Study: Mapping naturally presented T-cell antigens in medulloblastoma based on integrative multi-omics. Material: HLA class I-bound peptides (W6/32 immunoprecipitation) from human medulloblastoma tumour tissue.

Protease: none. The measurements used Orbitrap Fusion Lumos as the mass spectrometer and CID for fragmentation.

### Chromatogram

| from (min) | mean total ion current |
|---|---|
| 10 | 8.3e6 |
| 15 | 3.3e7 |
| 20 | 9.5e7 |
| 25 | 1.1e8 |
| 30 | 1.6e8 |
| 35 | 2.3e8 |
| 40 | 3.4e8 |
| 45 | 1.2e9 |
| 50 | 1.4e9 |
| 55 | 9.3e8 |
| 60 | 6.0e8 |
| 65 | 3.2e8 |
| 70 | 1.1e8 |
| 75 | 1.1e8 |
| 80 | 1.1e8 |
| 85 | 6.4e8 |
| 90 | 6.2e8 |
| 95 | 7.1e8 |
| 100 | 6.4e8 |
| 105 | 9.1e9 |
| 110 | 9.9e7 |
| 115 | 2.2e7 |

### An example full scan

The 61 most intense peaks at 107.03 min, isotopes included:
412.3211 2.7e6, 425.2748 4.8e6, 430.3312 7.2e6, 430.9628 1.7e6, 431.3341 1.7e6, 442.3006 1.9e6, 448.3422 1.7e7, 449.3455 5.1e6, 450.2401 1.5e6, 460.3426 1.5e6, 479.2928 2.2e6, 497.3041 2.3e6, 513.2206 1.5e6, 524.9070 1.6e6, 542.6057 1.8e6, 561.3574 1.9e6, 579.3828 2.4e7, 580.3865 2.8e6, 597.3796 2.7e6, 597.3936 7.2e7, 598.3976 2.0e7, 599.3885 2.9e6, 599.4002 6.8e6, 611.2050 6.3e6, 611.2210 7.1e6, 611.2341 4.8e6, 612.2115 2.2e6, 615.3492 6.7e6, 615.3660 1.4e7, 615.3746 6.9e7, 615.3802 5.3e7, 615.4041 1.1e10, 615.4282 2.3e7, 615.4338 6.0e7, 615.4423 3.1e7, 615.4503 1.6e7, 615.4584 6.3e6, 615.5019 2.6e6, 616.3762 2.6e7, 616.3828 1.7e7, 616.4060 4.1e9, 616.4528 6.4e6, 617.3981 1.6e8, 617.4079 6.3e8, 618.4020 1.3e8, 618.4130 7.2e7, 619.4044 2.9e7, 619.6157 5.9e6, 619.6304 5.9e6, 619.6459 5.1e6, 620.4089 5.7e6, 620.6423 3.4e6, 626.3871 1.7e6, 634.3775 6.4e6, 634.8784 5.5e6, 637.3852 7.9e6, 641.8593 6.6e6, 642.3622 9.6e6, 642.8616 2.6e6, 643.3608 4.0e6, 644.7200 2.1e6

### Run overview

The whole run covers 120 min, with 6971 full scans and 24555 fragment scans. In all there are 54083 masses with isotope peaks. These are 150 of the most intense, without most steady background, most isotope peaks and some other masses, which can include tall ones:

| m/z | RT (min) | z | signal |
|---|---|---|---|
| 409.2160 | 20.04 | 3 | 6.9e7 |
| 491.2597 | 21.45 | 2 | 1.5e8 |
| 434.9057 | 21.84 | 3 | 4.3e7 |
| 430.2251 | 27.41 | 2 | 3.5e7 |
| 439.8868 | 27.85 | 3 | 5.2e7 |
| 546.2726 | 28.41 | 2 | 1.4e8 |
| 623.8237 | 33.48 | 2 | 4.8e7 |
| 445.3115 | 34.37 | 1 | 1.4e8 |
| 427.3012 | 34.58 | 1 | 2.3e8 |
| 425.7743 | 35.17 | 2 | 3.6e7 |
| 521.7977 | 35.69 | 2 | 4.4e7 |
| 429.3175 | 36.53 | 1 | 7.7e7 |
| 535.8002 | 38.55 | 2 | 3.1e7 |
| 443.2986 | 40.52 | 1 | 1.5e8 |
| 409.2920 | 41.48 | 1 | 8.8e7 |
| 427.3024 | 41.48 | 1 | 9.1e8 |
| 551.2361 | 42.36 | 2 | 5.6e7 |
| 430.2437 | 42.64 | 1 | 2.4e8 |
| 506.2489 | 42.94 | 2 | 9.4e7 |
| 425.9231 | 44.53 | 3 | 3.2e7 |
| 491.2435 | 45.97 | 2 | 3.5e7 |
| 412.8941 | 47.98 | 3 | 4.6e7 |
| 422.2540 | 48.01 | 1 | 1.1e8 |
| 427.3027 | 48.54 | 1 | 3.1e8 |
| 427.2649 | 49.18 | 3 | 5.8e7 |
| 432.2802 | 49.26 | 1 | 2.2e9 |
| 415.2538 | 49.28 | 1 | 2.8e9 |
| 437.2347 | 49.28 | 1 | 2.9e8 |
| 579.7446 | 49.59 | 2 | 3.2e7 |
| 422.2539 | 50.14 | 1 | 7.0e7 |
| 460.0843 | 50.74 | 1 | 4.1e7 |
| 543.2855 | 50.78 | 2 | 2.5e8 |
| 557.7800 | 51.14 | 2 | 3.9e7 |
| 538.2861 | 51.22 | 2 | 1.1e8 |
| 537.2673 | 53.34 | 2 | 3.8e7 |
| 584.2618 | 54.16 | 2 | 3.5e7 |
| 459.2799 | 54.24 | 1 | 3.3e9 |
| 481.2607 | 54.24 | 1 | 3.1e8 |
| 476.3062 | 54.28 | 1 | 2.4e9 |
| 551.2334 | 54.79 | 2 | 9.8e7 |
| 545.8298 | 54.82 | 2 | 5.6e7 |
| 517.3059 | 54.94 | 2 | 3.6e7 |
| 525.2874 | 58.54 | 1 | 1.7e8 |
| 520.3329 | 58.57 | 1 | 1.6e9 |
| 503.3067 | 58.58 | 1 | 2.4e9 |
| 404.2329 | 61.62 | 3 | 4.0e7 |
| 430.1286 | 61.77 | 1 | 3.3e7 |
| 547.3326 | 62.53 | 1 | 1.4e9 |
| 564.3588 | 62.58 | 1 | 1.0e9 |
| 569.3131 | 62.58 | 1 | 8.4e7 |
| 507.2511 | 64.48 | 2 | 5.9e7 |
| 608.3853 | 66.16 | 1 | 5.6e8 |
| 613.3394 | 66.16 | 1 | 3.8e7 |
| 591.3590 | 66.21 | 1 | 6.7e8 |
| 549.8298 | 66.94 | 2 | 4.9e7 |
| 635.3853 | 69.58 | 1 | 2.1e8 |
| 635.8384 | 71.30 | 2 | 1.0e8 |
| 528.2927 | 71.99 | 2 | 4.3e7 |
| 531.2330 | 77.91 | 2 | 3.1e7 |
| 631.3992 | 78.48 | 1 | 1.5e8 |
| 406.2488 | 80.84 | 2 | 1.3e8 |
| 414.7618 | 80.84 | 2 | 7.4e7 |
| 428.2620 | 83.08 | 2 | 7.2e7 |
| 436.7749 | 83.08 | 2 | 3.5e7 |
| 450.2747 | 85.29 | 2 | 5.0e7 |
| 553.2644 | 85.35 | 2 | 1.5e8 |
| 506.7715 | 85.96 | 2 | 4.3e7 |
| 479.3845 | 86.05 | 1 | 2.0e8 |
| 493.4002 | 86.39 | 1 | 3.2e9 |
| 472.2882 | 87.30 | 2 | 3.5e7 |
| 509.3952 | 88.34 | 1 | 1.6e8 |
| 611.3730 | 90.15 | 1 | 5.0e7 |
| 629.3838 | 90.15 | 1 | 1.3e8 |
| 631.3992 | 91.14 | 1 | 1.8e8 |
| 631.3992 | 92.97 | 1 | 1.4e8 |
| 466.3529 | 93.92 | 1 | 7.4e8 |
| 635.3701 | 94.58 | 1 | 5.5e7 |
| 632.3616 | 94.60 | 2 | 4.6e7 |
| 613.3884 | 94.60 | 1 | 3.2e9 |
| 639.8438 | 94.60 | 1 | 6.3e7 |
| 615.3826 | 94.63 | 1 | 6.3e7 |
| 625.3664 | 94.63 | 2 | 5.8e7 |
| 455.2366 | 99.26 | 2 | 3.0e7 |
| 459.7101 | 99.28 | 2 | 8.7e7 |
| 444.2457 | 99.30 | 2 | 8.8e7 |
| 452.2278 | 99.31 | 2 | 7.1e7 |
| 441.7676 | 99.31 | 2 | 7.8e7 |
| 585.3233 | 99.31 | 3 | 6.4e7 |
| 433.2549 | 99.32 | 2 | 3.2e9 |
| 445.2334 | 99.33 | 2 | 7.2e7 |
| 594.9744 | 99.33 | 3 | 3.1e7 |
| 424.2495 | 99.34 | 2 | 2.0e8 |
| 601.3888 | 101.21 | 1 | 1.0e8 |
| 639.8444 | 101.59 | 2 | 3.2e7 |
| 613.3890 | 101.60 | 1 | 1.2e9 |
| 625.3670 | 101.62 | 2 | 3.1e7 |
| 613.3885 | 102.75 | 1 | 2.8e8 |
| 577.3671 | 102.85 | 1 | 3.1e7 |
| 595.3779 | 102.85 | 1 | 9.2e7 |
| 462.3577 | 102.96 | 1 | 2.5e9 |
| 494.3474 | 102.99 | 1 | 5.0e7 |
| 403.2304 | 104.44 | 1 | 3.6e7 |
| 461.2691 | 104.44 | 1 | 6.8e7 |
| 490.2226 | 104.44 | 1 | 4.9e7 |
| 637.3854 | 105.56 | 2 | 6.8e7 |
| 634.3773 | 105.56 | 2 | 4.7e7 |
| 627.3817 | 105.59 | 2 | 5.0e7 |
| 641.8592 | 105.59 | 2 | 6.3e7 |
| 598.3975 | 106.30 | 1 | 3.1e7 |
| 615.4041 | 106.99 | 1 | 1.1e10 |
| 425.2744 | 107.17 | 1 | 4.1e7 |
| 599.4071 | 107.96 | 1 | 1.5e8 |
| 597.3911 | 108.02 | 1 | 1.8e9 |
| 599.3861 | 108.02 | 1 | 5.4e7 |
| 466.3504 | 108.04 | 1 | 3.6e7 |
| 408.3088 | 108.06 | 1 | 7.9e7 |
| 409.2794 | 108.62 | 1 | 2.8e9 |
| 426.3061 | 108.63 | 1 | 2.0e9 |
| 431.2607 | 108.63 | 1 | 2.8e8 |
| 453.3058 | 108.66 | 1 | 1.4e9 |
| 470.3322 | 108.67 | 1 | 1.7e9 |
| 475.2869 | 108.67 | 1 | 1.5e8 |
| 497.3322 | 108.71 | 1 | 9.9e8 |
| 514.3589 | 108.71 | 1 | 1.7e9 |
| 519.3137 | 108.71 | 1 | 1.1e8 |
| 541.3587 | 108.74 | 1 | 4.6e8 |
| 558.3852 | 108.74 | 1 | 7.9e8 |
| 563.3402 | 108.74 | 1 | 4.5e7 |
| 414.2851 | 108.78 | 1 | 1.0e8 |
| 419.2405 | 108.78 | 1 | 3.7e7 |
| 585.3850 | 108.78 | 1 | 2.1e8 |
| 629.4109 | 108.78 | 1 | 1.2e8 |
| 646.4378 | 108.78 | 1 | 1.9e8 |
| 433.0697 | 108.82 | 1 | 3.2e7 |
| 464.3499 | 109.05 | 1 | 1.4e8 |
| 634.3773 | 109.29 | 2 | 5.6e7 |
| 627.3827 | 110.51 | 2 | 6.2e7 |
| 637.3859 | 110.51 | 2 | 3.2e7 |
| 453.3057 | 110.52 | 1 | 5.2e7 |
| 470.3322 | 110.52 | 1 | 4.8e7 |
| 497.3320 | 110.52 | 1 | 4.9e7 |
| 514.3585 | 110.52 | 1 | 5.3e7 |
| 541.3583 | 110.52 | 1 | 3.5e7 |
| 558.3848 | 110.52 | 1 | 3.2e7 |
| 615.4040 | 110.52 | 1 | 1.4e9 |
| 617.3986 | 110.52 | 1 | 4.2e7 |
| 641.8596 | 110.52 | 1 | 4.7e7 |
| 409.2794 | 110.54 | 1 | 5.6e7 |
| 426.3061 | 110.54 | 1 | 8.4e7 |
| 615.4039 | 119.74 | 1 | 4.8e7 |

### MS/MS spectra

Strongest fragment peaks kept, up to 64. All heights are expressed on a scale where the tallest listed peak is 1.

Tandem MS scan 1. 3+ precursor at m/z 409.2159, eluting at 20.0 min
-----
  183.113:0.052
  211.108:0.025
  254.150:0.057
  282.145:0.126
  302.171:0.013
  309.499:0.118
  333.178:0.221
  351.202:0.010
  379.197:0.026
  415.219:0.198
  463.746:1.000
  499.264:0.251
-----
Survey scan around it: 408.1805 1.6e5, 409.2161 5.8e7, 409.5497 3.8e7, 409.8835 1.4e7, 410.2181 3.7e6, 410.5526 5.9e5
Putative IDs:
* EVAPPEYHRK (prob. 0.90)
Protein: Mortality factor 4-like protein 1 (MORF4L1, Q9UBU8)
Interpreted peaks: y4 2+ (302.171), y6 2+ (415.219), y7 2+ (463.746), y7 3+ (309.499), y8 2+ (499.264), y8 3+ (333.178), b2-H2O (211.108), b3-H2O (282.145), b4-H2O (379.197)

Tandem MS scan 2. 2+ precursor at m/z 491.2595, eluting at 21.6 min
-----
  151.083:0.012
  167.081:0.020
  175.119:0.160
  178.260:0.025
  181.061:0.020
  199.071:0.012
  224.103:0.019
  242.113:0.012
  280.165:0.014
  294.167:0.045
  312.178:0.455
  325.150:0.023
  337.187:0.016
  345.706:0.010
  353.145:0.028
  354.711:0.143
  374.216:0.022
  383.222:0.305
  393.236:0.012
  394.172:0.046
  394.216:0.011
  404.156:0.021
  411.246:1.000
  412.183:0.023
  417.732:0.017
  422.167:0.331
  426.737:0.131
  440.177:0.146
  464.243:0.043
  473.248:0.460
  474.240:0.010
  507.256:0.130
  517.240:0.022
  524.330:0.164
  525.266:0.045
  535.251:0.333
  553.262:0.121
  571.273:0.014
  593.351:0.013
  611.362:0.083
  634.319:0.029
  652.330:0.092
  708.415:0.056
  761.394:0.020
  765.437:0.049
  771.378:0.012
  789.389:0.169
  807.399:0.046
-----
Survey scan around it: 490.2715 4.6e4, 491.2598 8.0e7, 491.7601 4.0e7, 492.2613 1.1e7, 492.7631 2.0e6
Putative IDs:
* ESGPSIVHR (prob. 0.99)
Protein: Actin, cytoplasmic 1 (ACTB, P60709) (or a close relative)
Interpreted peaks: y1 (175.119), y2 (312.178), y3 (411.246), y4 (524.330), y5 (611.362), y6 (708.415), y6 2+ (354.711), y7 (765.437), y7 2+ (383.222), y8 2+ (426.737), b6 (571.273), b8 (807.399), y2-H2O (294.167), y3-H2O (393.236), y3-NH3 (394.216), y5-H2O (593.351), y6-H2O 2+ (345.706), y7-H2O 2+ (374.216), y8-H2O 2+ (417.732), b2-H2O (199.071), b4-H2O (353.145), b5-H2O (440.177), b6-H2O (553.262), b7-H2O (652.330), b8-H2O (789.389), internal SGP-H2O (224.103), internal SGP (242.113)

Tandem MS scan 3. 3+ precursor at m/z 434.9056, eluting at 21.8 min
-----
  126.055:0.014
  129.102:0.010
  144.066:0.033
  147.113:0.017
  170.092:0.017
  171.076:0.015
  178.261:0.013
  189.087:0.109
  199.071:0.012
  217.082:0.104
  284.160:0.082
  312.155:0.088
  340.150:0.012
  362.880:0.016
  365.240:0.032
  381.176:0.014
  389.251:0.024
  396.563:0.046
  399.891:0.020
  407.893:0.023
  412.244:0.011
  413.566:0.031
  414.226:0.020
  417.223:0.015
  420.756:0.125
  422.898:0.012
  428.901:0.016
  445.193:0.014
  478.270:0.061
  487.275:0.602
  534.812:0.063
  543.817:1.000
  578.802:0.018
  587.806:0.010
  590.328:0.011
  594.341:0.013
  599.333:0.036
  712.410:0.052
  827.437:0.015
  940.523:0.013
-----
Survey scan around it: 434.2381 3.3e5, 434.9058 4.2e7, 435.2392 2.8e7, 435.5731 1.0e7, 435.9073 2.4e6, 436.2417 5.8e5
Putative IDs:
* DTIDERAINKK (prob. 0.99)
Protein: Plastin-3 (PLS3, P13797) (or a close relative)
Interpreted peaks: y1 (147.113), y3 (389.251), y6 2+ (365.240), y8 2+ (487.275), y9 2+ (543.817), y9 3+ (362.880), y10 2+ (594.341), y10 3+ (396.563), b2 (217.082), b4 (445.193), b10 2+ (578.802), y1-H2O (129.102), y7-H2O 2+ (420.756), y8-H2O 2+ (478.270), y9-H2O 2+ (534.812), b2-H2O (199.071), b3-H2O (312.155), a2 (189.087), p-H2O 3+ (428.901)

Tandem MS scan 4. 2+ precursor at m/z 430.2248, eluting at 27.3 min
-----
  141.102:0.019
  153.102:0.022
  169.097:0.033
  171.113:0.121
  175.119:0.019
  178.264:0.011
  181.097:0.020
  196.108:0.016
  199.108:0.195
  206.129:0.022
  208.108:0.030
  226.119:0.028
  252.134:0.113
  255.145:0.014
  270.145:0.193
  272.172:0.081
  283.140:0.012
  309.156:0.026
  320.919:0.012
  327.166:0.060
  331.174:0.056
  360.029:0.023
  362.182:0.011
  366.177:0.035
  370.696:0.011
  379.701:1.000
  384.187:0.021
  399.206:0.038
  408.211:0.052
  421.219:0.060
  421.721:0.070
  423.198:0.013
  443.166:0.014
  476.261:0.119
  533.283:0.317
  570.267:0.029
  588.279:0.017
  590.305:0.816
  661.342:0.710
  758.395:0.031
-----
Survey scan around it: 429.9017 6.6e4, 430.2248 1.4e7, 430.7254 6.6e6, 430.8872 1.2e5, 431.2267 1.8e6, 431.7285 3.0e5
Putative IDs:
* TPAGGGFPR (prob. 0.99)
Protein: mRNA decay activator protein ZFP36L1 (ZFP36L1, Q07352)
Interpreted peaks: y1 (175.119), y2 (272.172), y4 (476.261), y5 (533.283), y6 (590.305), y7 (661.342), y7 2+ (331.174), y8 (758.395), y8 2+ (379.701), b2 (199.108), b3 (270.145), b4 (327.166), b5 (384.187), b7 (588.279), y2-NH3 (255.145), b2-H2O (181.097), b3-H2O (252.134), b4-H2O (309.156), b5-H2O (366.177), b6-H2O (423.198), b7-H2O (570.267), a2 (171.113), p-H2O 2+ (421.219), internal PA-CO (141.102), internal PA (169.097), internal PAG (226.119), internal PAGG (283.140)

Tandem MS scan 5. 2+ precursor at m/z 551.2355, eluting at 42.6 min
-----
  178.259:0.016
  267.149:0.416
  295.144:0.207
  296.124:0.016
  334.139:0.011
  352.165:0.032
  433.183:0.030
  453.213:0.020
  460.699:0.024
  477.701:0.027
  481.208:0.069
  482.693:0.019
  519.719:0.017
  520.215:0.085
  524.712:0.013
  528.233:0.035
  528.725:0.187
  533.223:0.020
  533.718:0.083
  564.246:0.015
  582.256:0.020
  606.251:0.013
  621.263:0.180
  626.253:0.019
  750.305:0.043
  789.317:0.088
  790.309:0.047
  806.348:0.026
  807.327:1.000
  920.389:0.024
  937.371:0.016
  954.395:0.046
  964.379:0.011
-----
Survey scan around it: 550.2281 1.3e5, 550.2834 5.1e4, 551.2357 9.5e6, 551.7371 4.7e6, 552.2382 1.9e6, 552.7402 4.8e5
Putative IDs:
* FFGETSHNY (prob. 0.99)
Protein: Matrin-3 (MATR3, P43243)
Interpreted peaks: y2 (296.124), y3 (433.183), y4 (520.215), y5 (621.263), y6 (750.305), y7 (807.327), y8 (954.395), y8 2+ (477.701), b2 (295.144), b3 (352.165), b4 (481.208), b5 (582.256), b7 (806.348), b8 (920.389), b8 2+ (460.699), y7-H2O (789.317), y8-NH3 (937.371), b5-H2O (564.246), a2 (267.149), a4 (453.213), internal FGE (334.139)

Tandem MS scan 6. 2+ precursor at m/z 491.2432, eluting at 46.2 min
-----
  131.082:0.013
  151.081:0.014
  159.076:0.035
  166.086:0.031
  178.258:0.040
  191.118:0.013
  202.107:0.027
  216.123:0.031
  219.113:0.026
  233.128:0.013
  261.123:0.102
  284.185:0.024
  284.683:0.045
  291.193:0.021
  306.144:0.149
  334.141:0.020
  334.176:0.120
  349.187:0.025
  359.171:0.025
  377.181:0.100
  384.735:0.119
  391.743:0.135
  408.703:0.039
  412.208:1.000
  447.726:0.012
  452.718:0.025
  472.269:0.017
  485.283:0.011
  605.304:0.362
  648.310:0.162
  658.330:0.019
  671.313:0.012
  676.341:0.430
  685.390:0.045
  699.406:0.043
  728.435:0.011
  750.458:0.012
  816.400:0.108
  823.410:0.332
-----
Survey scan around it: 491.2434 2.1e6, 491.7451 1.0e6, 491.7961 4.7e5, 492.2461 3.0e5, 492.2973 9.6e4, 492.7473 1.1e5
Putative IDs:
* SAFADRPAF (prob. 0.99)
Protein: Cytochrome P450 1B1 (CYP1B1, Q16678)
Interpreted peaks: y1 (166.086), y3 (334.176), y5 (605.304), y6 (676.341), y7 (823.410), y7 2+ (412.208), y8 2+ (447.726), b2 (159.076), b3 (306.144), b4 (377.181), b6 (648.310), b8 (816.400), b8 2+ (408.703), y2-H2O (219.113), y4-H2O (472.269), y6-H2O (658.330), b4-H2O (359.171), a2 (131.082), a4 (349.187), internal FAD (334.141)

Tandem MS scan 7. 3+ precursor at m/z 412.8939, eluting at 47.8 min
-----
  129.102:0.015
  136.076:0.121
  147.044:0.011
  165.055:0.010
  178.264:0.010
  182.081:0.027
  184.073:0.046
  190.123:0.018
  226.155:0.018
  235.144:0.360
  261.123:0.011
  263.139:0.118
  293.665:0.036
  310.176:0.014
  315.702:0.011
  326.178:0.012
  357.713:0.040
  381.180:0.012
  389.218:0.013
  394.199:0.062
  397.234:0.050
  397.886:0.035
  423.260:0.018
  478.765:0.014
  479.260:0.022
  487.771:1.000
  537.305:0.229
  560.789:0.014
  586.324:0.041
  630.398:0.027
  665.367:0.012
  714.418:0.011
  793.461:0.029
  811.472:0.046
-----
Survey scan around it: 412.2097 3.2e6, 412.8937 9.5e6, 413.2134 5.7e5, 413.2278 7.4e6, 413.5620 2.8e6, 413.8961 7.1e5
Putative IDs:
* YVYPKYLKY (prob. 0.99)
Protein: Dedicator of cytokinesis protein 9 (DOCK9, Q9BZ29)
Interpreted peaks: y1 (182.081), y2 (310.176), y3 (423.260), y4 (586.324), y4 2+ (293.665), y5 (714.418), y5 2+ (357.713), y6 (811.472), y7 2+ (487.771), y8 2+ (537.305), b2 (263.139), b5 2+ (326.178), y7-NH3 2+ (479.260), a2 (235.144), internal PK (226.155), internal YP (261.123), internal YPK (389.218), internal PKYLK (630.398), Y immonium (136.076)

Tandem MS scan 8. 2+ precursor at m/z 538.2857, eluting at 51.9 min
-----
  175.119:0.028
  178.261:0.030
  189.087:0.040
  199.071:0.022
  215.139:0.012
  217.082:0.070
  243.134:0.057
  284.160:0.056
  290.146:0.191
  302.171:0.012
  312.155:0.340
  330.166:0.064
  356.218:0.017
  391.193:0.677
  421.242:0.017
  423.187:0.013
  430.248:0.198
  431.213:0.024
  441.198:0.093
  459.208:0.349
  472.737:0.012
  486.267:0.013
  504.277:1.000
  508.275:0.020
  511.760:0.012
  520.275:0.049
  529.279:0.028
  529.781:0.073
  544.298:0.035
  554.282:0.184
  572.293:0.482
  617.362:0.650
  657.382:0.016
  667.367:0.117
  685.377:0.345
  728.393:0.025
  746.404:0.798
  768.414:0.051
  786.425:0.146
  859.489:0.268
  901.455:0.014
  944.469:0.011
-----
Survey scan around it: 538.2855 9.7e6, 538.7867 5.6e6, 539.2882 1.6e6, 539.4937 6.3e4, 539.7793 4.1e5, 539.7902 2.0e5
Putative IDs:
* DTIEIITDR (prob. 0.99)
Protein: Heterogeneous nuclear ribonucleoproteins A2/B1 (HNRNPA2B1, P22626)
Interpreted peaks: y1 (175.119), y2 (290.146), y3 (391.193), y4 (504.277), y5 (617.362), y6 (746.404), y7 (859.489), y7 2+ (430.248), b2 (217.082), b3 (330.166), b4 (459.208), b5 (572.293), b6 (685.377), b7 (786.425), b8 (901.455), y4-H2O (486.267), y6-H2O (728.393), y7-H2O 2+ (421.242), b2-H2O (199.071), b3-H2O (312.155), b4-H2O (441.198), b5-H2O (554.282), b6-H2O (667.367), b7-H2O (768.414), a2 (189.087), a3 (302.171), a4 (431.213), a5 (544.298), a6 (657.382), p-H2O 2+ (529.279), internal TI (215.139), internal IE (243.134), internal IEI (356.218)

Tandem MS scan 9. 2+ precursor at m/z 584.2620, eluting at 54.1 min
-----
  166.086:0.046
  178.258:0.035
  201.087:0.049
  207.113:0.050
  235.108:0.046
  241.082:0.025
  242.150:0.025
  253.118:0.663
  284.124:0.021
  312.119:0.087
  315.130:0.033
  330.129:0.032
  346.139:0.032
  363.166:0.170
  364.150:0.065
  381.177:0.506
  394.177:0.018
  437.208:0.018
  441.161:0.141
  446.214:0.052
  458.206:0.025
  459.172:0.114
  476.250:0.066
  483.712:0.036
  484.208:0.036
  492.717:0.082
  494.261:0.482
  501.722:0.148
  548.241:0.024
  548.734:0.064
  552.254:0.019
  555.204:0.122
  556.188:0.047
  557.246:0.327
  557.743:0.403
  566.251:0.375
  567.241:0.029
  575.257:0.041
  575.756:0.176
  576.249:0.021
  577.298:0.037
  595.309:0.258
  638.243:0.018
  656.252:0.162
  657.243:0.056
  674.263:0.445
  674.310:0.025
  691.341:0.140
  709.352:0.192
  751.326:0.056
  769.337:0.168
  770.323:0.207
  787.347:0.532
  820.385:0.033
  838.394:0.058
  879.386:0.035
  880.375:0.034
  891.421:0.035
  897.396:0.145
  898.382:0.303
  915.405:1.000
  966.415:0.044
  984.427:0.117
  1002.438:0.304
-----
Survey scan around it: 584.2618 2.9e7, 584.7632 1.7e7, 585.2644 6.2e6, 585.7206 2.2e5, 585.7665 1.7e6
Putative IDs:
* EEAENTLQSF (prob. 0.99)
Protein: Vimentin (VIM, P08670)
Interpreted peaks: y1 (166.086), y2 (253.118), y3 (381.177), y4 (494.261), y5 (595.309), y6 (709.352), y7 (838.394), b3 (330.129), b4 (459.172), b6 (674.263), b7 (787.347), b8 (915.405), b9 (1002.438), y2-H2O (235.108), y3-H2O (363.166), y3-NH3 (364.150), y4-H2O (476.250), y5-H2O (577.298), y6-H2O (691.341), y7-H2O (820.385), y8-H2O (891.421), b2-H2O (241.082), b3-H2O (312.119), b4-H2O (441.161), b5-H2O (555.204), b5-NH3 (556.188), b6-H2O (656.252), b6-NH3 (657.243), b7-H2O (769.337), b7-NH3 (770.323), b8-H2O (897.396), b8-NH3 (898.382), b9-H2O (984.427), p-H2O 2+ (575.257), internal EA (201.087), internal LQ (242.150), internal AEN (315.130)

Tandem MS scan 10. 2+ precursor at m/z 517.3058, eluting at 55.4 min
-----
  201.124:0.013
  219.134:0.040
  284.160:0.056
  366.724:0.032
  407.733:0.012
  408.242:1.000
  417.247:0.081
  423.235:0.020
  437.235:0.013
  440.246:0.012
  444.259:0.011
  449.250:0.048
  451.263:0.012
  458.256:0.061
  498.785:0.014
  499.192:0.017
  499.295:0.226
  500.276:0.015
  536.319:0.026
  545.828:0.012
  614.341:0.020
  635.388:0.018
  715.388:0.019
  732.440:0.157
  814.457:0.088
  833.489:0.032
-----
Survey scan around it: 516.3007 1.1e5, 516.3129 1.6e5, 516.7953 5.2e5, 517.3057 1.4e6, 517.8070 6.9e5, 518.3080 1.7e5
Putative IDs:
* ISTPVIRTF (prob. 0.99)
Protein: Constitutive coactivator of PPAR-gamma-like protein 1 (FAM120A, Q9NZB2)
Interpreted peaks: y3 (423.235), y4 (536.319), y5 (635.388), y6 (732.440), y6 2+ (366.724), y7 (833.489), y7 2+ (417.247), b2 (201.124), y7-H2O 2+ (408.242), b3-H2O (284.160)

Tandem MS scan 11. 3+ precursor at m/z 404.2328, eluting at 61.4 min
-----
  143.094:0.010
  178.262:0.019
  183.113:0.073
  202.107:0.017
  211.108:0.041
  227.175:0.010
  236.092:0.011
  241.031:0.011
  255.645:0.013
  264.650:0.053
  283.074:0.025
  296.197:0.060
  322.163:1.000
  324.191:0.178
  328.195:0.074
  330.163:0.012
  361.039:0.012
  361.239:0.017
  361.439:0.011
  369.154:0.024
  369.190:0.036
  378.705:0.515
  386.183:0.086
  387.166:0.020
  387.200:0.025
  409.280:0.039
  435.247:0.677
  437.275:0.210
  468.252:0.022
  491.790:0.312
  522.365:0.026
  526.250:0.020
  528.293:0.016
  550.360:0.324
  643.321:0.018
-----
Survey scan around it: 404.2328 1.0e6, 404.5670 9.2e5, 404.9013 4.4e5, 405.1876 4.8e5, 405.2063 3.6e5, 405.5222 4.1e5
Putative IDs:
* EVILIDPFHK (prob. 0.99)
Protein: Large ribosomal subunit protein eL15 (RPL15, P61313)
Interpreted peaks: y4 (528.293), y4 2+ (264.650), y5 (643.321), y5 2+ (322.163), y6 2+ (378.705), y7 2+ (435.247), y8 2+ (491.790), y8 3+ (328.195), b2-H2O (211.108), b3-H2O (324.191), b4-H2O (437.275), b5-H2O (550.360), internal IL (227.175)

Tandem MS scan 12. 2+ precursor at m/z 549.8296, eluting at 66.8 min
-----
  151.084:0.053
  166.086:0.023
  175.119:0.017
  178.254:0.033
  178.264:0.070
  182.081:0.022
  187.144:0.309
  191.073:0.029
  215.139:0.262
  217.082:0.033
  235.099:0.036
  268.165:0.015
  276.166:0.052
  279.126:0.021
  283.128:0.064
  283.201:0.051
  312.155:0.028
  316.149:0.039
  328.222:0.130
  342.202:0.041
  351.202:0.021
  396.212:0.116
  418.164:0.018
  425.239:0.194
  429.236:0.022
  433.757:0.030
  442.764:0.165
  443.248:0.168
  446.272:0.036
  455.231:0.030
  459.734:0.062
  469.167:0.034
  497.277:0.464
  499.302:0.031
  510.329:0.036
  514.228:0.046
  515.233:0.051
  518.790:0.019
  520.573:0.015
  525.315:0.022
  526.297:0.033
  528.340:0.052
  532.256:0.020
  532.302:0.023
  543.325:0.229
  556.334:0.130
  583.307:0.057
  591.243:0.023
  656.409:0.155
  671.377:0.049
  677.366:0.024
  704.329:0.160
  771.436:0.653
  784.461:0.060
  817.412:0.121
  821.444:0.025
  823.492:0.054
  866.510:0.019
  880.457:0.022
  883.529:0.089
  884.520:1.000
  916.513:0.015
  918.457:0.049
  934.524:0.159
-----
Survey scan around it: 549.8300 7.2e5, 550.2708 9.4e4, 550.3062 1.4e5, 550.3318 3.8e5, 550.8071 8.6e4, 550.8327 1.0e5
Putative IDs:
* TLIDLPGITR (prob. 0.60)
* TIIDLPGITR (prob. 0.35)
The sequence fits with Ile and with Leu.
Protein: Interferon-induced GTP-binding protein Mx1 (MX1, P20591) (or a close relative)
Interpreted peaks for the leading candidate: y1 (175.119), y2 (276.166), y4 (446.272), y5 (543.325), y6 (656.409), y7 (771.436), y8 (884.520), y8 2+ (442.764), y9 2+ (499.302), b2 (215.139), b3 (328.222), b4 (443.248), b5 (556.334), b8 (823.492), y5-H2O (525.315), y5-NH3 (526.297), y8-H2O (866.510), y8-H2O 2+ (433.757), b4-H2O (425.239), a2 (187.144), a5 (528.340), internal LPG (268.165), internal LID (342.202)
Probable co-eluting peptide: M(ox)ESNLIITY, charge 2, m/z 550.27; its peaks: y1 (182.081), y2 (283.128), y3 (396.212), b5 (591.243), b6 (704.329), b7 (817.412), b8 (918.457)

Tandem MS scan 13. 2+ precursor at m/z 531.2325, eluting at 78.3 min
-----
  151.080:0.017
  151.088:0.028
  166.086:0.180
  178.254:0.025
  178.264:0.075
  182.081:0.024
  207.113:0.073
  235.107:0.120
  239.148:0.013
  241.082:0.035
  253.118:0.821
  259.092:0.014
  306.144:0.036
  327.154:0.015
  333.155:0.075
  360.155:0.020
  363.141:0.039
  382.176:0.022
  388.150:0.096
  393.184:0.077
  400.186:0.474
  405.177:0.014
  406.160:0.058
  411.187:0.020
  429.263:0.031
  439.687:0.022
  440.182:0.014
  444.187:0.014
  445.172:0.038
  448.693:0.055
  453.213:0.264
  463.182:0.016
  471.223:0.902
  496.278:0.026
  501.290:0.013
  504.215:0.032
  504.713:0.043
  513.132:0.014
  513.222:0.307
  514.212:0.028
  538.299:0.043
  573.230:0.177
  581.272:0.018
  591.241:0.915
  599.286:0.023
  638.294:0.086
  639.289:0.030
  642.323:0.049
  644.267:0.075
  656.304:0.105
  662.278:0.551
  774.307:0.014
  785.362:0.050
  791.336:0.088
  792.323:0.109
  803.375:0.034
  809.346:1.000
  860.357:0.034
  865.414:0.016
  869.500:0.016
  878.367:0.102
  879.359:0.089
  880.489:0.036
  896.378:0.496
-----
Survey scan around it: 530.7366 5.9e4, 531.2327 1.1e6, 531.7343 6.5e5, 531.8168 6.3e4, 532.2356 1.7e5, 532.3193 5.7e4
Putative IDs:
* EEFGQAFSF (prob. 0.99)
Protein: HLA class II histocompatibility antigen, DP alpha 1 chain (HLA-DPA1, P20036)
Interpreted peaks: y1 (166.086), y2 (253.118), y3 (400.186), y4 (471.223), y5 (599.286), y6 (656.304), y7 (803.375), b2 (259.092), b3 (406.160), b4 (463.182), b5 (591.241), b6 (662.278), b7 (809.346), b8 (896.378), y2-H2O (235.107), y3-H2O (382.176), y4-H2O (453.213), y5-H2O (581.272), y6-H2O (638.294), y7-H2O (785.362), b2-H2O (241.082), b3-H2O (388.150), b4-H2O (445.172), b5-H2O (573.230), b6-H2O (644.267), b7-H2O (791.336), b7-NH3 (792.323), b8-H2O (878.367), b8-NH3 (879.359), internal AFS (306.144), internal FGQ (333.155)

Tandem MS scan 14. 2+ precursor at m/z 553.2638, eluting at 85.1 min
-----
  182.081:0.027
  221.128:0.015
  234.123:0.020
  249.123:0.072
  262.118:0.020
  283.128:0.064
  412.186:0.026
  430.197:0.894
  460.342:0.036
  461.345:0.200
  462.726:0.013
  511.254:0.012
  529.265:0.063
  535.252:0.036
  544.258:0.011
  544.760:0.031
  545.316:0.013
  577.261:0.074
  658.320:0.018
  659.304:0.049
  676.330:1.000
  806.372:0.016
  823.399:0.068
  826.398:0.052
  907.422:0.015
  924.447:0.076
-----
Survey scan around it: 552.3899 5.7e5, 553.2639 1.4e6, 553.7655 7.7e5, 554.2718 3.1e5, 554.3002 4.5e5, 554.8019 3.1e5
Putative IDs:
* NFSDLVFTY (prob. 0.99)
Protein: Transcription factor SOX-11 (SOX11, P35716)
Interpreted peaks: y1 (182.081), y2 (283.128), y3 (430.197), y4 (529.265), b2 (262.118), b5 (577.261), b6 (676.330), b7 (823.399), b8 (924.447), y3-H2O (412.186), y4-H2O (511.254), y7-H2O (826.398), b6-H2O (658.320), b6-NH3 (659.304), b7-NH3 (806.372), b8-NH3 (907.422), a2 (234.123), p-H2O 2+ (544.258), internal FT-CO (221.128), internal FT (249.123)

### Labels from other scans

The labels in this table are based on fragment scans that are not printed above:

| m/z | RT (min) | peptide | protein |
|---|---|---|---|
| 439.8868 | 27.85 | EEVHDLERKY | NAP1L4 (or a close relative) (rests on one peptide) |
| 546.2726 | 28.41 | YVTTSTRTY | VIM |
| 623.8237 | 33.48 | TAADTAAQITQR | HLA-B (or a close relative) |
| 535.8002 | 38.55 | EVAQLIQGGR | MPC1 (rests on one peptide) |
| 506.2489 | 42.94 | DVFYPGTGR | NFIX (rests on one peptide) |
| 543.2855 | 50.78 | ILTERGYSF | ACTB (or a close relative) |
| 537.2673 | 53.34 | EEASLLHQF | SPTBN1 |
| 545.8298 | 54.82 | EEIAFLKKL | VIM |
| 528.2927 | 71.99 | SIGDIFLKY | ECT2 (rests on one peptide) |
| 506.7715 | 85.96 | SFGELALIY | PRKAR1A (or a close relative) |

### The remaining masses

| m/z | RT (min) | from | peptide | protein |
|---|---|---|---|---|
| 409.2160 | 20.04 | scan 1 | EVAPPEYHRK | MORF4L1 |
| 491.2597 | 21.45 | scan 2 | ESGPSIVHR | ACTB (or a close relative) |
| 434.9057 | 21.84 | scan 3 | DTIDERAINKK | PLS3 (or a close relative) |
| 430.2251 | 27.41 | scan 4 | TPAGGGFPR | ZFP36L1 |
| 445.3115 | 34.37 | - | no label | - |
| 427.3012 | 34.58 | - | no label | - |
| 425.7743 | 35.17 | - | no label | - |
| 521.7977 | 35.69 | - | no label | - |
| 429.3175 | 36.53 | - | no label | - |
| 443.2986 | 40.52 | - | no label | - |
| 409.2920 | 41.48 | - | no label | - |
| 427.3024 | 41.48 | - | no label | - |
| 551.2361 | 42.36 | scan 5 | FFGETSHNY | MATR3 |
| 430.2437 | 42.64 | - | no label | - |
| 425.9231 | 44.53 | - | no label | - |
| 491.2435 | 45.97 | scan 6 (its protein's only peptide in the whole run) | SAFADRPAF | CYP1B1 (rests on one peptide) |
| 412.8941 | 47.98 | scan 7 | YVYPKYLKY | DOCK9 |
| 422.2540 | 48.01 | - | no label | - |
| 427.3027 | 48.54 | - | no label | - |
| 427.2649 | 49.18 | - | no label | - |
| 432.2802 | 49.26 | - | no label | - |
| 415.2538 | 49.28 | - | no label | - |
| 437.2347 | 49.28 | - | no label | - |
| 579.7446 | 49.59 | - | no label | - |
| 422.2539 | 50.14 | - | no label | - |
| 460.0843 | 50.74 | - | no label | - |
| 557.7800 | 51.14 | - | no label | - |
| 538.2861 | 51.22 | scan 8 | DTIEIITDR | HNRNPA2B1 |
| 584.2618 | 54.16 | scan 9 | EEAENTLQSF | VIM |
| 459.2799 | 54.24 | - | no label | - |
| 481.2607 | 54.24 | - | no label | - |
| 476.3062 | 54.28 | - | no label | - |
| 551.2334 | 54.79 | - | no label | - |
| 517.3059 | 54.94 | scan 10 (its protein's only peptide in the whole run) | ISTPVIRTF | FAM120A (rests on one peptide) |
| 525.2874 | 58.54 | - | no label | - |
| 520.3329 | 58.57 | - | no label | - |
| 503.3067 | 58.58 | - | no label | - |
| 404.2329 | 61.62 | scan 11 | EVILIDPFHK | RPL15 |
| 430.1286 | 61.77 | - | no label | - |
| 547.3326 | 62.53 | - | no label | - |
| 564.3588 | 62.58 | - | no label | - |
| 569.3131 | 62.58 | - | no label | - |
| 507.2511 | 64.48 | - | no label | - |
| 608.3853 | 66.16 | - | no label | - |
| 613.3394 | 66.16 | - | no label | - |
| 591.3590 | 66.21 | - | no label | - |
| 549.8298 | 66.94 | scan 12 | TLIDLPGITR (I or L uncertain) | MX1 (or a close relative) |
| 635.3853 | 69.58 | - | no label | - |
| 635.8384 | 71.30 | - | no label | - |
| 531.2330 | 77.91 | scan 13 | EEFGQAFSF | HLA-DPA1 |
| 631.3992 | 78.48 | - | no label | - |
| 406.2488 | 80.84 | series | probably a PEG-type polymer or detergent, in a series with steps of C2H4O | - |
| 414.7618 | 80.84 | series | probably a PEG-type polymer or detergent, in a series with steps of C2H4O | - |
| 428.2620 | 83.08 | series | probably a PEG-type polymer or detergent, in a series with steps of C2H4O | - |
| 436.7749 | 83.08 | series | probably a PEG-type polymer or detergent, in a series with steps of C2H4O | - |
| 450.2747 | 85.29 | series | probably a PEG-type polymer or detergent, in a series with steps of C2H4O | - |
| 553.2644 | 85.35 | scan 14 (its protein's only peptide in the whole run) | NFSDLVFTY | SOX11 (rests on one peptide) |
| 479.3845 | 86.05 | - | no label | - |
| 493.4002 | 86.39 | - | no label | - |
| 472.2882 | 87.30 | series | probably a PEG-type polymer or detergent, in a series with steps of C2H4O | - |
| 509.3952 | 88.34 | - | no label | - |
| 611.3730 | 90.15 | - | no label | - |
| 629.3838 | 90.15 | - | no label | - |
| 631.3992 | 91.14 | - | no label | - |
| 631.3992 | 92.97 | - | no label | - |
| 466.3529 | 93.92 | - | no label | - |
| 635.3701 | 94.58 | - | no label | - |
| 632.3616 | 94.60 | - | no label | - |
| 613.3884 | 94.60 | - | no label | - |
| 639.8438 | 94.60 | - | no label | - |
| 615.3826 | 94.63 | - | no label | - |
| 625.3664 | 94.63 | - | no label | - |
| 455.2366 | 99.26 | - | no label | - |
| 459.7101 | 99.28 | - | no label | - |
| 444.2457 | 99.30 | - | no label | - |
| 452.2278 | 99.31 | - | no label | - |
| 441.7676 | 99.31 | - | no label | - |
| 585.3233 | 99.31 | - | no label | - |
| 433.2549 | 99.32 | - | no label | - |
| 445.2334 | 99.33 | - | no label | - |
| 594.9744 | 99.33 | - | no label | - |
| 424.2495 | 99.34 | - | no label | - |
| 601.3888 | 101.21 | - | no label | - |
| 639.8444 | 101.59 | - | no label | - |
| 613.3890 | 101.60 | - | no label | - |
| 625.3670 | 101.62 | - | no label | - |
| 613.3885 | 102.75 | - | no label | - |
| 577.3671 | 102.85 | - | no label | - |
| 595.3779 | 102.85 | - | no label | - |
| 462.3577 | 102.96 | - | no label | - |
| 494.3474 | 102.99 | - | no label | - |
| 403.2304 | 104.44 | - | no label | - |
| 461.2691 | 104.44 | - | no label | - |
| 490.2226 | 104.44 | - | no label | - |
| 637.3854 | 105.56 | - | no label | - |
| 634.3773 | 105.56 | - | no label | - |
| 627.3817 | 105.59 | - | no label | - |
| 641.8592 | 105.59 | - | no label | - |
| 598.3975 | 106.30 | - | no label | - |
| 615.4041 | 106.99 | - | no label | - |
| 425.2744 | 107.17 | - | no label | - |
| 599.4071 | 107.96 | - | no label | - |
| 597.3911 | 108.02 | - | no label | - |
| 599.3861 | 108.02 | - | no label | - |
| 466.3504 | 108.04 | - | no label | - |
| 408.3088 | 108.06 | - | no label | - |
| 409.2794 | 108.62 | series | probably a PEG-type polymer or detergent, in a series with steps of C2H4O | - |
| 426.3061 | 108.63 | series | probably a PEG-type polymer or detergent, in a series with steps of C2H4O | - |
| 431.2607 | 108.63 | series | probably a PEG-type polymer or detergent, in a series with steps of C2H4O | - |
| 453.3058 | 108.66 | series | probably a PEG-type polymer or detergent, in a series with steps of C2H4O | - |
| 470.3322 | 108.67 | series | probably a PEG-type polymer or detergent, in a series with steps of C2H4O | - |
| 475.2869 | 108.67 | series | probably a PEG-type polymer or detergent, in a series with steps of C2H4O | - |
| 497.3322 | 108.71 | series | probably a PEG-type polymer or detergent, in a series with steps of C2H4O | - |
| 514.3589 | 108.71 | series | probably a PEG-type polymer or detergent, in a series with steps of C2H4O | - |
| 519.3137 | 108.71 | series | probably a PEG-type polymer or detergent, in a series with steps of C2H4O | - |
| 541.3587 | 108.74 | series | probably a PEG-type polymer or detergent, in a series with steps of C2H4O | - |
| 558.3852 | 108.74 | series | probably a PEG-type polymer or detergent, in a series with steps of C2H4O | - |
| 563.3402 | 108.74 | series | probably a PEG-type polymer or detergent, in a series with steps of C2H4O | - |
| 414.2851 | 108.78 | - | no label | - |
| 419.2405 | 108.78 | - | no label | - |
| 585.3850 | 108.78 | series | probably a PEG-type polymer or detergent, in a series with steps of C2H4O | - |
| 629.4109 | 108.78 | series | probably a PEG-type polymer or detergent, in a series with steps of C2H4O | - |
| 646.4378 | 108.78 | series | probably a PEG-type polymer or detergent, in a series with steps of C2H4O | - |
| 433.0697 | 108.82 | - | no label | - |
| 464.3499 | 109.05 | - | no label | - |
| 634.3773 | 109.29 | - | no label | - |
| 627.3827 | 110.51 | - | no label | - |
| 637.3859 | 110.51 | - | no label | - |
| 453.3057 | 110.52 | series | probably a PEG-type polymer or detergent, in a series with steps of C2H4O | - |
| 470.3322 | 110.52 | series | probably a PEG-type polymer or detergent, in a series with steps of C2H4O | - |
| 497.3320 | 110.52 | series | probably a PEG-type polymer or detergent, in a series with steps of C2H4O | - |
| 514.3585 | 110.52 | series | probably a PEG-type polymer or detergent, in a series with steps of C2H4O | - |
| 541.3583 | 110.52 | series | probably a PEG-type polymer or detergent, in a series with steps of C2H4O | - |
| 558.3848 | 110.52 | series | probably a PEG-type polymer or detergent, in a series with steps of C2H4O | - |
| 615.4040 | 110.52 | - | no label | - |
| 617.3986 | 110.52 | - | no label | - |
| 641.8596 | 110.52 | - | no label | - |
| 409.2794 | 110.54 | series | probably a PEG-type polymer or detergent, in a series with steps of C2H4O | - |
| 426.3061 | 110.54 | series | probably a PEG-type polymer or detergent, in a series with steps of C2H4O | - |
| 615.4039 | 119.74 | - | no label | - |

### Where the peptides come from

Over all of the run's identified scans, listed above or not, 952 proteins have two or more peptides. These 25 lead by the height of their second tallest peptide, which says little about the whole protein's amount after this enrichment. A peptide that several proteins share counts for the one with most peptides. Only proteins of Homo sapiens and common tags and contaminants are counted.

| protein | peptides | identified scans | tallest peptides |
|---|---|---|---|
| Actin, cytoplasmic 1 (ACTB, P60709) | 26 | 98 | 2.5e8 1.5e8 2.0e7 |
| Vimentin (VIM, P08670) | 20 | 76 | 1.4e8 5.6e7 3.5e7 |
| HLA class I histocompatibility antigen, B alpha chain (HLA-B, P01889) | 7 | 48 | 4.8e7 2.5e7 1.1e7 |
| General transcription factor II-I (GTF2I, P78347) | 8 | 45 | 1.7e8 1.2e7 1.2e7 |
| Large ribosomal subunit protein eL27 (RPL27, P61353) | 2 | 11 | 2.0e7 1.1e7 |
| Mortality factor 4-like protein 1 (MORF4L1, Q9UBU8) | 8 | 63 | 6.9e7 8.1e6 5.8e6 |
| Clathrin heavy chain 1 (CLTC, Q00610) | 12 | 72 | 1.9e7 7.6e6 7.0e6 |
| Spectrin beta chain, non-erythrocytic 1 (SPTBN1, Q01082) | 17 | 41 | 3.8e7 7.1e6 6.0e6 |
| Proteasome subunit beta type-9 (PSMB9, P28065) | 4 | 8 | 7.7e6 7.0e6 5.9e5 |
| Calmodulin-1 (CALM1, P0DP23) | 6 | 43 | 7.3e6 6.9e6 1.5e6 |
| Signal transducer and activator of transcription 3 (STAT3, P40763) | 10 | 31 | 2.0e7 6.5e6 4.2e6 |
| Poly [ADP-ribose] polymerase 1 (PARP1, P09874) | 6 | 19 | 8.1e6 5.8e6 5.1e6 |
| Protein transport protein Sec23B (SEC23B, Q15437) | 4 | 11 | 6.1e6 5.6e6 1.0e6 |
| Broad substrate specificity ATP-binding cassette transporter ABCG2 (ABCG2, Q9UNQ0) | 5 | 16 | 8.0e6 5.4e6 4.3e6 |
| Spectrin alpha chain, non-erythrocytic 1 (SPTAN1, Q13813) | 18 | 35 | 1.2e7 5.1e6 3.6e6 |
| HLA class I histocompatibility antigen, alpha chain E (HLA-E, P13747) | 7 | 17 | 1.1e7 5.1e6 4.8e6 |
| Integrin beta-1 (ITGB1, P05556) | 5 | 12 | 6.5e6 4.9e6 1.7e6 |
| Myosin-9 (MYH9, P35579) | 12 | 27 | 1.1e7 4.7e6 1.8e6 |
| HLA class II histocompatibility antigen, DP alpha 1 chain (HLA-DPA1, P20036) | 2 | 16 | 3.1e7 4.6e6 |
| Serine/threonine-protein phosphatase PP1-beta catalytic subunit (PPP1CB, P62140) | 2 | 7 | 5.6e6 4.6e6 |
| Myosin light polypeptide 6 (MYL6, P60660) | 4 | 13 | 1.0e7 4.4e6 1.5e6 |
| Tubulin alpha-1A chain (TUBA1A, Q71U36) (or a close relative) | 6 | 14 | 6.6e6 4.3e6 3.6e5 |
| Tight junction protein 1 (TJP1, Q07157) | 3 | 12 | 5.4e6 4.3e6 8.1e5 |
| Annexin A7 (ANXA7, P20073) | 2 | 5 | 1.5e7 4.3e6 |
| Heat shock protein HSP 90-beta (HSP90AB1, P08238) | 14 | 36 | 1.2e7 4.2e6 1.9e6 |